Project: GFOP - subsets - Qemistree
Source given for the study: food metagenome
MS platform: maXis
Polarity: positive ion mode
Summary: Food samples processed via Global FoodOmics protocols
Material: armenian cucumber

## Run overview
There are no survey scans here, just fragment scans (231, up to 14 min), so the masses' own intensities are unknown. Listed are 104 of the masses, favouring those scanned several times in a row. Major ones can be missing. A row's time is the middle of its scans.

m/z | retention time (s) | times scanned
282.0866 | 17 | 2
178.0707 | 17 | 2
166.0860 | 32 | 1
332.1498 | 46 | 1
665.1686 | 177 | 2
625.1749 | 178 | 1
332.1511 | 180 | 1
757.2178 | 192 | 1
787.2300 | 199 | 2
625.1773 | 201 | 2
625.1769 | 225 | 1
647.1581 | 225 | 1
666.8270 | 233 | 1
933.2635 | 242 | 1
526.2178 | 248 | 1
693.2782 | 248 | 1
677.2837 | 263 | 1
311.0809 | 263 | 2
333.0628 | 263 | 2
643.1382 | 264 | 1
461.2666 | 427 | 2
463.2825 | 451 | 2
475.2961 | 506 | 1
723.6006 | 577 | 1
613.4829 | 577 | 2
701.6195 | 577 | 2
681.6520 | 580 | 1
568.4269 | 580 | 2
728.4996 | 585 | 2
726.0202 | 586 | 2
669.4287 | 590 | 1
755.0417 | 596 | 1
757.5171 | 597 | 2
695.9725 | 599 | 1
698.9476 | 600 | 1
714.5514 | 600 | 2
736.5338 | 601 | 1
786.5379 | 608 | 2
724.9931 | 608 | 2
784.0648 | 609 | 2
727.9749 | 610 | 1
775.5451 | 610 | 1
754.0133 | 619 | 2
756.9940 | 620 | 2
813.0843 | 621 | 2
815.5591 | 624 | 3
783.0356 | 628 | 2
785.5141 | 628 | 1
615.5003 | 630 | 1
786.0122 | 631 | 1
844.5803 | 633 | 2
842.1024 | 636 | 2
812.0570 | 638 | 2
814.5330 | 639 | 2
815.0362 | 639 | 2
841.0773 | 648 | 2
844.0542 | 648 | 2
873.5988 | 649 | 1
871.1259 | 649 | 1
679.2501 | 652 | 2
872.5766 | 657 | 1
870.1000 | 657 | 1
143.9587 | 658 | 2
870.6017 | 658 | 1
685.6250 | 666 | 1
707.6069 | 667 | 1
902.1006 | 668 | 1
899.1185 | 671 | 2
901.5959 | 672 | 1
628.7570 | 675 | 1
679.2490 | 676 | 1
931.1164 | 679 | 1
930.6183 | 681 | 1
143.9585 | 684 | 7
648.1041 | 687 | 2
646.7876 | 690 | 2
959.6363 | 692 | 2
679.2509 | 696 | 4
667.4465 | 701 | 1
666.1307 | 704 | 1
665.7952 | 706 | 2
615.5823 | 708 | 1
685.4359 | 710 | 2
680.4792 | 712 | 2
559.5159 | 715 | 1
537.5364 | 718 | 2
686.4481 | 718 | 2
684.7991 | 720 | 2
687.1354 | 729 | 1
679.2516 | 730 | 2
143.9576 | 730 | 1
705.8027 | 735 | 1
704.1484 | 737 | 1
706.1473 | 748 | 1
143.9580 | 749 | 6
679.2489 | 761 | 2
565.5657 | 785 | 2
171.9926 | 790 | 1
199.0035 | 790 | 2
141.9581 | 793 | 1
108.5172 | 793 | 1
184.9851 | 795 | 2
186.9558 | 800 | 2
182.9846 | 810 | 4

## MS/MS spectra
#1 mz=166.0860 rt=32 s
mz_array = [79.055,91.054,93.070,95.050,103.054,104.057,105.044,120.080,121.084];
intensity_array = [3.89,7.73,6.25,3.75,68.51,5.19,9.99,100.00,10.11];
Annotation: Putatively Phenylalanine (C9H11NO2, [M+H]+): NC(Cc1ccccc1)C(=O)O. Compound class: Organic acids and derivatives > Carboxylic acids and derivatives.
Annotated peaks: 79.055 C6H7+ (*c1ccccc1) | 91.054 C7H7+ benzyl/tropylium | 93.070 C7H9+ (*Cc1ccccc1) | 95.050 C6H7O+ (C3H5NO lost) | 103.054 C8H7+ (CH5NO2 lost) | 120.080 C8H10N+ phenylalanine immonium

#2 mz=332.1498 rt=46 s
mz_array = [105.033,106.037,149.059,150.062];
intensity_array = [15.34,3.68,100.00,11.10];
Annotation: Likely Diethylene glycol dibenzoate, O=C(OCCOCCOC(=O)c1ccccc1)c1ccccc1 or a close isomer (C18H18O5, [M+NH4]+). Confidence 0.89. Class: Benzene and substituted derivatives.
Ranked candidates for C18H18O5 [M+NH4]+: 49% Diethylene glycol dibenzoate, O=C(OCCOCCOC(=O)c1ccccc1)c1ccccc1 | 51% none of these
Annotated peaks: 105.033 C7H5O+ | 149.059 C9H9O2+

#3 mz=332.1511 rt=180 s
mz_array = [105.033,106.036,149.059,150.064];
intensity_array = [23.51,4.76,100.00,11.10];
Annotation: Likely Diethylene glycol dibenzoate, O=C(OCCOCCOC(=O)c1ccccc1)c1ccccc1 or a close isomer (C18H18O5, [M+NH4]+). Confidence 0.89. Class: Benzene and substituted derivatives.
Ranked candidates for C18H18O5 [M+NH4]+: 49% Diethylene glycol dibenzoate, O=C(OCCOCCOC(=O)c1ccccc1)c1ccccc1 | 51% none of these
Annotated peaks: 105.033 C7H5O+ | 149.059 C9H9O2+

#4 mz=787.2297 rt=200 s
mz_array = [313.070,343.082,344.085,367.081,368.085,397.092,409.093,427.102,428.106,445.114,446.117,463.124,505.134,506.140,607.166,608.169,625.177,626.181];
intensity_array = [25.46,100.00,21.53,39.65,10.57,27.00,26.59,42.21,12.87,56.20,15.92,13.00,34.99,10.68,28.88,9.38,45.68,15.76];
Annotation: Likely formula C34H42O21 ([M+H]+, ion C34H43O21+). Confidence 0.98.
Annotated peaks: 313.070 C17H13O6+ | 343.082 C18H15O7+ | 367.081 C20H15O7+ | 397.092 C21H17O8+ | 409.093 C22H17O8+ | 427.102 C22H19O9+ | 445.114 C22H21O10+ | 463.124 C22H23O11+ | 505.134 C24H25O12+ | 607.166 C28H31O15+ | 625.177 C28H33O16+

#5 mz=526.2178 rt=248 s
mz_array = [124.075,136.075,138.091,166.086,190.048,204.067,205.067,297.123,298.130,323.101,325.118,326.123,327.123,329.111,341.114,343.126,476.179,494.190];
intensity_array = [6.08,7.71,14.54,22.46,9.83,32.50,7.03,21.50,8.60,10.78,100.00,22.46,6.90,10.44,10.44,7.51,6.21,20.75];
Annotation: Likely formula C27H31N3O8 ([M+H]+, ion C27H32N3O8+). Confidence 0.84. Class: Tetrapyrroles and derivatives.
Annotated peaks: 124.075 C7H10NO+ | 136.075 C8H10NO+ | 138.091 C8H12NO+ | 166.086 C9H12NO2+ | 204.067 C11H10NO3+ | 297.123 C17H17N2O3+ | 298.130 C14H20NO6+ | 323.101 C18H15N2O4+ | 325.118 C18H17N2O4+ | 341.114 C18H17N2O5+ | 476.179 C26H26N3O6+ | 494.190 C26H28N3O7+ (CH4O lost)

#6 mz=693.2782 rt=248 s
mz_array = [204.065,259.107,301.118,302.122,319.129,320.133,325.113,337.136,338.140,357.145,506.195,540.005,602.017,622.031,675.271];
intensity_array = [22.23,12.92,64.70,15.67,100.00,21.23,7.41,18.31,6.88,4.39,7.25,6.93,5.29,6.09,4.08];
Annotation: Likely formula C35H40N4O11 ([M+H]+, ion C35H41N4O11+). Confidence 0.73. Class: Tetrapyrroles and derivatives.
Ranked candidates for C35H40N4O11 [M+H]+: 11% COC(=O)C1C(=O)c2c([nH]c(Cc3[nH]c(C=O)c(C)c3CCO)c2C)C1c1[nH]c(C=C2NC(=O)C(C(O)CO)=C2CO)c(C)c1CCC(=O)O (in silico) | 89% none of these
Annotated peaks: 204.065 C11H10NO3+ | 259.107 C14H15N2O3+ | 301.118 C16H17N2O4+ | 319.129 C16H19N2O5+ | 337.136 C11H21N4O8+ | 357.145 C19H21N2O5+

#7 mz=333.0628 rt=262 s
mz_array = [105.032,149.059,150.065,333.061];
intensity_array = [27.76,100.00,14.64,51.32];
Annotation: [M+Na]+ of C12H14N4O4S, probably Sulfadimethoxine, COc1cc(NS(=O)(=O)c2ccc(N)cc2)nc(OC)n1. Confidence 0.74. Class: Benzene and substituted derivatives. Another ion of the same compound would help confirm this.
Annotated peaks: 105.032 C5H3N3+• | 333.061 C12H14N4NaO4S+ (precursor)

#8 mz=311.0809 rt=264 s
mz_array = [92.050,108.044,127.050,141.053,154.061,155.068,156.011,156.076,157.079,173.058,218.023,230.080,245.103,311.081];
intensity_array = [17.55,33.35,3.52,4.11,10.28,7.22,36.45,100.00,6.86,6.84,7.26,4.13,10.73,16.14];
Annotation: Appears at about the same time as scan 7, and the two masses fit one molecule, C12H14N4O4S, as [M+Na]+ there and [M+H]+ here. [M+H]+ of C12H14N4O4S, probably Sulfadimethoxine, COc1cc(NS(=O)(=O)c2ccc(N)cc2)nc(OC)n1. Confidence 0.79. Class: Benzene and substituted derivatives.
Ranked candidates for C12H14N4O4S [M+H]+: 79% Sulfadimethoxine, COc1cc(NS(=O)(=O)c2ccc(N)cc2)nc(OC)n1 | 9% sulphamoprine, COc1cc(OC)nc(NS(=O)(=O)c2ccc(N)cc2)n1 | 5% Sulfadoxine, COc1ncnc(NS(=O)(=O)c2ccc(N)cc2)c1OC | 7% none of these
Annotated peaks: 92.050 C6H6N+ (*c1ccc(N)cc1) | 108.044 C6H6NO+ | 154.061 C6H8N3O2+ (*Nc1cc(OC)nc(OC)n1) | 156.011 C6H6NO2S+ (*S(=O)(=O)c1ccc(N)cc1) | 156.076 C6H10N3O2+ (*Nc1cc(OC)nc(OC)n1) | 218.023 C6H8N3O4S+ (*S(=O)(=O)Nc1cc(OC)nc(OC)n1) | 245.103 C12H13N4O2+ (H2O2S lost) | 311.081 C12H15N4O4S+ (precursor)

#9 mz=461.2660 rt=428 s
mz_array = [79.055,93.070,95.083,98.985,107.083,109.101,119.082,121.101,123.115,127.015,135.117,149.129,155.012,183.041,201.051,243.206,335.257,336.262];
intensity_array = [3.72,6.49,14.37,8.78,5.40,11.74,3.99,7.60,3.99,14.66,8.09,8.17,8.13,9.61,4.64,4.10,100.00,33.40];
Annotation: Likely formula C23H41O7P ([M+H]+, ion C23H42O7P+). Confidence 0.99. Class: Glycerophospholipids.
Ranked candidates for C23H41O7P [M+H]+: 44% CCC=CCC=CCC=CCCCCCCCC(=O)OCC(O)COP(=O)(O)OCC | 4% CCC=CCC=CCC=CCCCCCCCC(=O)OC(CO)COP(=O)(O)OCC (in silico) | 52% none of these
Annotated peaks: 93.070 C7H9+ | 98.985 H4O4P+ | 109.101 C8H13+ | 121.101 C9H13+ | 127.015 C2H8O4P+ | 135.117 C10H15+ | 183.041 C5H12O5P+ | 201.051 C5H14O6P+ | 335.257 C21H35O3+

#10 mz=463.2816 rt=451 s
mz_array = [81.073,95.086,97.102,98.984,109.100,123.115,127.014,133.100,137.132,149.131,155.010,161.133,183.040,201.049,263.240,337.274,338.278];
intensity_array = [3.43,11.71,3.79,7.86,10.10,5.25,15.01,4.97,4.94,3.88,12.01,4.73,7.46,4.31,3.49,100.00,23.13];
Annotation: [M+H]+ of C23H43O7P; a weak lead is CCCCCC=CCC=CCCCCCCCC(=O)OCC(O)COP(=O)(O)OCC or something close to it. Confidence 0.52. Class: Glycerophospholipids.
Ranked candidates for C23H43O7P [M+H]+: 41% CCCCCC=CCC=CCCCCCCCC(=O)OCC(O)COP(=O)(O)OCC | 5% CCCCCC=CCC=CCCCCCCCC(=O)OC(CO)COP(=O)(O)OCC (in silico) | 54% none of these
Annotated peaks: 95.086 C7H11+ | 98.984 H4O4P+ | 109.100 C8H13+ | 127.014 C2H8O4P+ | 133.100 C10H13+ | 137.132 C10H17+ | 155.010 C3H8O5P+ | 161.133 C12H17+ | 337.274 C21H37O3+

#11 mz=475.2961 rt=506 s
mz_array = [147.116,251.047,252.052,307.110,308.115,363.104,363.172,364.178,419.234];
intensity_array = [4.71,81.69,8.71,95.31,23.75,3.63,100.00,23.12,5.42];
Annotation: Likely formula C28H43O4P ([M+H]+, ion C28H44O4P+). Confidence 0.90. Class: Organic phosphoric acids and derivatives.
Annotated peaks: 251.047 C12H12O4P+ | 307.110 C16H20O4P+ | 363.172 C20H28O4P+ | 419.234 C24H36O4P+ (C4H8 lost)

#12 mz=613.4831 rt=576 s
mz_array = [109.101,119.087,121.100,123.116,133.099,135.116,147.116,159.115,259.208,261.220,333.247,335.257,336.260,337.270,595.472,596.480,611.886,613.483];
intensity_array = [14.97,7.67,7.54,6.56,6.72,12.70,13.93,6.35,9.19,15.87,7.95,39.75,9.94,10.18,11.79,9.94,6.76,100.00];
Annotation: Likely formula C39H64O5 ([M+H]+, ion C39H65O5+). Confidence 0.95. Class: Glycerolipids.
Annotated peaks: 109.101 C8H13+ | 121.100 C9H13+ | 123.116 C9H15+ | 135.116 C10H15+ | 261.220 C18H29O+ | 335.257 C21H35O3+ | 595.472 C39H63O4+ (H2O lost) | 596.480 C39H64O4+• | 613.483 C39H65O5+ (precursor)

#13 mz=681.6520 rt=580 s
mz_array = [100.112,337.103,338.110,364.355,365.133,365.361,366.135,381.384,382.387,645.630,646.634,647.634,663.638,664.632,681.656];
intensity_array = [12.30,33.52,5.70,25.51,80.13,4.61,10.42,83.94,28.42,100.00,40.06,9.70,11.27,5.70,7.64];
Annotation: Likely formula C42H84N2O4 ([M+H]+, ion C42H85N2O4+). Confidence 0.98. Class: Fatty Acyls.
Ranked candidates for C42H84N2O4 [M+H]+: 14% CCCCCCC(O)CCCCCCCCCCC(=O)NCCCCCCNC(=O)CCCCCCCCCCC(O)CCCCCC | 3% CCCCCCCCC(O)CCCCCCCCC(=O)NCCCCCCNC(=O)CCCCCCCCC(O)CCCCCCCC | 83% none of these
Annotated peaks: 100.112 C6H14N+ | 381.384 C24H49N2O+ | 645.630 C42H81N2O2+ (2 H2O lost) | 663.638 C42H83N2O3+ (H2O lost) | 681.656 C42H85N2O4+ (precursor)

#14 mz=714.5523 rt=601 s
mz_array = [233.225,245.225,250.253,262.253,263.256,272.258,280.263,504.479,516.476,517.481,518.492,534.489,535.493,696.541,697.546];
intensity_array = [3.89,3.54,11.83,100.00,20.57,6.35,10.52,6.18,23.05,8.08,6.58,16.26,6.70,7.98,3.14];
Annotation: Tentatively the lipid HexCer 34:2;O3 (C40H75NO9, [M+H]+). Confidence 0.53.
Annotated peaks: 250.253 C17H32N+ | 262.253 C18H32N+ | 272.258 C16H34NO2+ | 280.263 C18H34NO+ | 504.479 C33H62NO2+ | 516.476 C34H62NO2+ | 518.492 C34H64NO2+ | 534.489 C34H64NO3+ | 696.541 C40H74NO8+ (H2O lost)

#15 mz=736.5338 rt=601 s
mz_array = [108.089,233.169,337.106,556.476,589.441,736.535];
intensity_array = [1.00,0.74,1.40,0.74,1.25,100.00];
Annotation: Appears at about the same time as scan 14, and together they fit one molecule, C40H75NO9, as [M+H]+ there and [M+Na]+ here. Tentatively the lipid HexCer 34:2;O3 (C40H75NO9, [M+Na]+). Another ion of the same compound would help confirm this. Confidence 0.92.
Annotated peaks: 589.441 C34H62NaO6+ | 736.535 C40H75NNaO9+ (precursor)

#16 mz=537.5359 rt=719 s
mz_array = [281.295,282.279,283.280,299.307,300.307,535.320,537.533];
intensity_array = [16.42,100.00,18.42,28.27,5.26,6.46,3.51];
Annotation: [M+H]+ of C34H68N2O2; a weak lead is N-[2-(hexadecanoylamino)ethyl]hexadecanamide, CCCCCCCCCCCCCCCC(=O)NCCNC(=O)CCCCCCCCCCCCCCC or something close to it. Confidence 0.68. Class: Fatty Acyls.
Annotated peaks: 281.295 C18H37N2+ | 282.279 C18H36NO+ | 299.307 C18H39N2O+ | 537.533 C34H69N2O2+ (precursor)

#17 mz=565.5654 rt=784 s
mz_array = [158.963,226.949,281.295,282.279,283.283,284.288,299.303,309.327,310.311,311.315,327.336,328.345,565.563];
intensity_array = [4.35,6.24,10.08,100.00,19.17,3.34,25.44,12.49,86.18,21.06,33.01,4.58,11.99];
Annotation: [M+H]+ of C36H72N2O2; a weak lead is N-[2-(hexadecanoylamino)ethyl]octadecanamide, CCCCCCCCCCCCCCCCCC(=O)NCCNC(=O)CCCCCCCCCCCCCCC or something close to it. Confidence 0.64. Class: Fatty Acyls.
Annotated peaks: 281.295 C18H37N2+ | 282.279 C18H36NO+ | 309.327 C20H41N2+ | 310.311 C20H40NO+ | 327.336 C20H43N2O+ | 565.563 C36H73N2O2+ (precursor)

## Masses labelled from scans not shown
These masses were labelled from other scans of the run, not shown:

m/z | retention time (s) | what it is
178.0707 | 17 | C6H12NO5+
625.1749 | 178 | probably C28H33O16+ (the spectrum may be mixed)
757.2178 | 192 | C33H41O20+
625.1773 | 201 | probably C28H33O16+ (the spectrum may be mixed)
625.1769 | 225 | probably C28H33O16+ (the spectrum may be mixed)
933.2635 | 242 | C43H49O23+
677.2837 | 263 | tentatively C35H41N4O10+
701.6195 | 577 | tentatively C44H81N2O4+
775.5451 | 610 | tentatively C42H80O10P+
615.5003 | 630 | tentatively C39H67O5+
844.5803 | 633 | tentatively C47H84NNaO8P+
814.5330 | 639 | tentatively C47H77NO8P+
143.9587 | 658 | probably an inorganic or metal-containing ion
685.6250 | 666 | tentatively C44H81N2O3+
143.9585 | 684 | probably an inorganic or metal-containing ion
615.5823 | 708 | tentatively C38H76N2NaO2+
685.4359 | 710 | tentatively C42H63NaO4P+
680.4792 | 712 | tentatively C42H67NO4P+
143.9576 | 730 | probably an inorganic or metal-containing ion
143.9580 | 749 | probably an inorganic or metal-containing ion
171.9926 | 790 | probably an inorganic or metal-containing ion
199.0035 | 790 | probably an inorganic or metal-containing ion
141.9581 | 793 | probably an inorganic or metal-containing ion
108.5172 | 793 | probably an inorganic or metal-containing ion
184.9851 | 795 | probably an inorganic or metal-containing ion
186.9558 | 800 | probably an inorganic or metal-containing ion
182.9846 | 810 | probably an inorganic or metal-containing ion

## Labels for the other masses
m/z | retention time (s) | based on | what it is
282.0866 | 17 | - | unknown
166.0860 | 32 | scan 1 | putatively Phenylalanine, C9H11NO2 [M+H]+
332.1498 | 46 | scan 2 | likely Diethylene glycol dibenzoate or an isomer, C18H18O5 [M+NH4]+, usually a lab contaminant
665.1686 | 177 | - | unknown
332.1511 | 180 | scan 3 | likely Diethylene glycol dibenzoate or an isomer, C18H18O5 [M+NH4]+, usually a lab contaminant
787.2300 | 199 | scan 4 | probably C34H42O21 [M+H]+
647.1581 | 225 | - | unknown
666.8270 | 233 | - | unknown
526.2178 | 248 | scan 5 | probably C27H31N3O8 [M+H]+
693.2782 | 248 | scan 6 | probably C35H40N4O11 [M+H]+
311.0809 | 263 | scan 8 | likely Sulfadimethoxine, C12H14N4O4S [M+H]+, often an added standard
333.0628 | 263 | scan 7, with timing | probably [M+Na]+ of the molecule that gives 311.0809 (likely Sulfadimethoxine), often an added standard
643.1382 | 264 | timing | probably [2M+Na]+ of the molecule that gives 311.0809 (likely Sulfadimethoxine), often an added standard
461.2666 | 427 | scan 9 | probably C23H41O7P [M+H]+
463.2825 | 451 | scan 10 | tentatively CCCCCC=CCC=CCCCCCCCC(=O)OCC(O)COP(=O)(O)OCC or an isomer, C23H43O7P [M+H]+
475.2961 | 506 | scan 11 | probably C28H43O4P [M+H]+
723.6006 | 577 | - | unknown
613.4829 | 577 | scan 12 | probably C39H64O5 [M+H]+
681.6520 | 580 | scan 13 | probably C42H84N2O4 [M+H]+
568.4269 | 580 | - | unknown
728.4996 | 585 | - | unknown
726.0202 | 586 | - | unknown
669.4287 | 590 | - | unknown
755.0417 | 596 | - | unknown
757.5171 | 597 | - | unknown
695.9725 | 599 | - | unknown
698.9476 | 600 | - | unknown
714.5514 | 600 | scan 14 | tentatively HexCer 34:2;O3, C40H75NO9 [M+H]+
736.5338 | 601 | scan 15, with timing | probably [M+Na]+ of the molecule that gives 714.5514 (tentatively HexCer 34:2;O3)
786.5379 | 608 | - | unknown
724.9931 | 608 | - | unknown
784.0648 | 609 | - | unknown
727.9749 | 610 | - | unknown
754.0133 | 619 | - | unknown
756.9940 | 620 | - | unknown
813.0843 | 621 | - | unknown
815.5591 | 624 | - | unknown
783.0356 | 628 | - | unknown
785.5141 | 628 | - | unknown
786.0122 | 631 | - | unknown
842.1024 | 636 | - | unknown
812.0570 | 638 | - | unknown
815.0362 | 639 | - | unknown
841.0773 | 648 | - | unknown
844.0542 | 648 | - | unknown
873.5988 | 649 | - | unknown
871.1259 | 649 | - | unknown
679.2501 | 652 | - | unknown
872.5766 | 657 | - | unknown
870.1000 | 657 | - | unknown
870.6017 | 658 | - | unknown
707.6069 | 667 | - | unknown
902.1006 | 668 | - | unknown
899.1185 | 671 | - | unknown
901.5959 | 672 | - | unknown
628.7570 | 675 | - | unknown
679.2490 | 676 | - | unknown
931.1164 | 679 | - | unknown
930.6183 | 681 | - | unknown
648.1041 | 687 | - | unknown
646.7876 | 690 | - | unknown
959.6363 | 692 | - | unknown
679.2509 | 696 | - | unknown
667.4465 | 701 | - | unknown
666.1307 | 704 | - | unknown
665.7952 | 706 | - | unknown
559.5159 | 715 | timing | probably [M+Na]+ of the molecule that gives 537.5364 (tentatively N-[2-(hexadecanoylamino)ethyl]hexadecanamide or an isomer), usually a lab contaminant
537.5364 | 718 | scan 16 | tentatively N-[2-(hexadecanoylamino)ethyl]hexadecanamide or an isomer, C34H68N2O2 [M+H]+, usually a lab contaminant
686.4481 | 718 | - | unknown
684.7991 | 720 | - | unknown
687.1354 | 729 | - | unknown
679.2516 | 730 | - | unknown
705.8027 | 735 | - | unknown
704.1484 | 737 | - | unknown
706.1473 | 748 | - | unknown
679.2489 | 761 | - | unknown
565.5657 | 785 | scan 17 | tentatively N-[2-(hexadecanoylamino)ethyl]octadecanamide or an isomer, C36H72N2O2 [M+H]+, usually a lab contaminant

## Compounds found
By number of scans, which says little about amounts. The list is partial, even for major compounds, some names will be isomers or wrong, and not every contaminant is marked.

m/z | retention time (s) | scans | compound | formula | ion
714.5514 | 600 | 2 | tentatively HexCer 34:2;O3 | C40H75NO9 | [M+H]+
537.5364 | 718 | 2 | tentatively N-[2-(hexadecanoylamino)ethyl]hexadecanamide or an isomer, usually a lab contaminant | C34H68N2O2 | [M+H]+
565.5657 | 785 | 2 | tentatively N-[2-(hexadecanoylamino)ethyl]octadecanamide or an isomer, usually a lab contaminant | C36H72N2O2 | [M+H]+
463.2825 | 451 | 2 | tentatively CCCCCC=CCC=CCCCCCCCC(=O)OCC(O)COP(=O)(O)OCC or an isomer | C23H43O7P | [M+H]+
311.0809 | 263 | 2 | likely Sulfadimethoxine, often an added standard | C12H14N4O4S | [M+H]+
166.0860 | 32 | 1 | putatively Phenylalanine | C9H11NO2 | [M+H]+
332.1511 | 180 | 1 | likely Diethylene glycol dibenzoate or an isomer, usually a lab contaminant | C18H18O5 | [M+NH4]+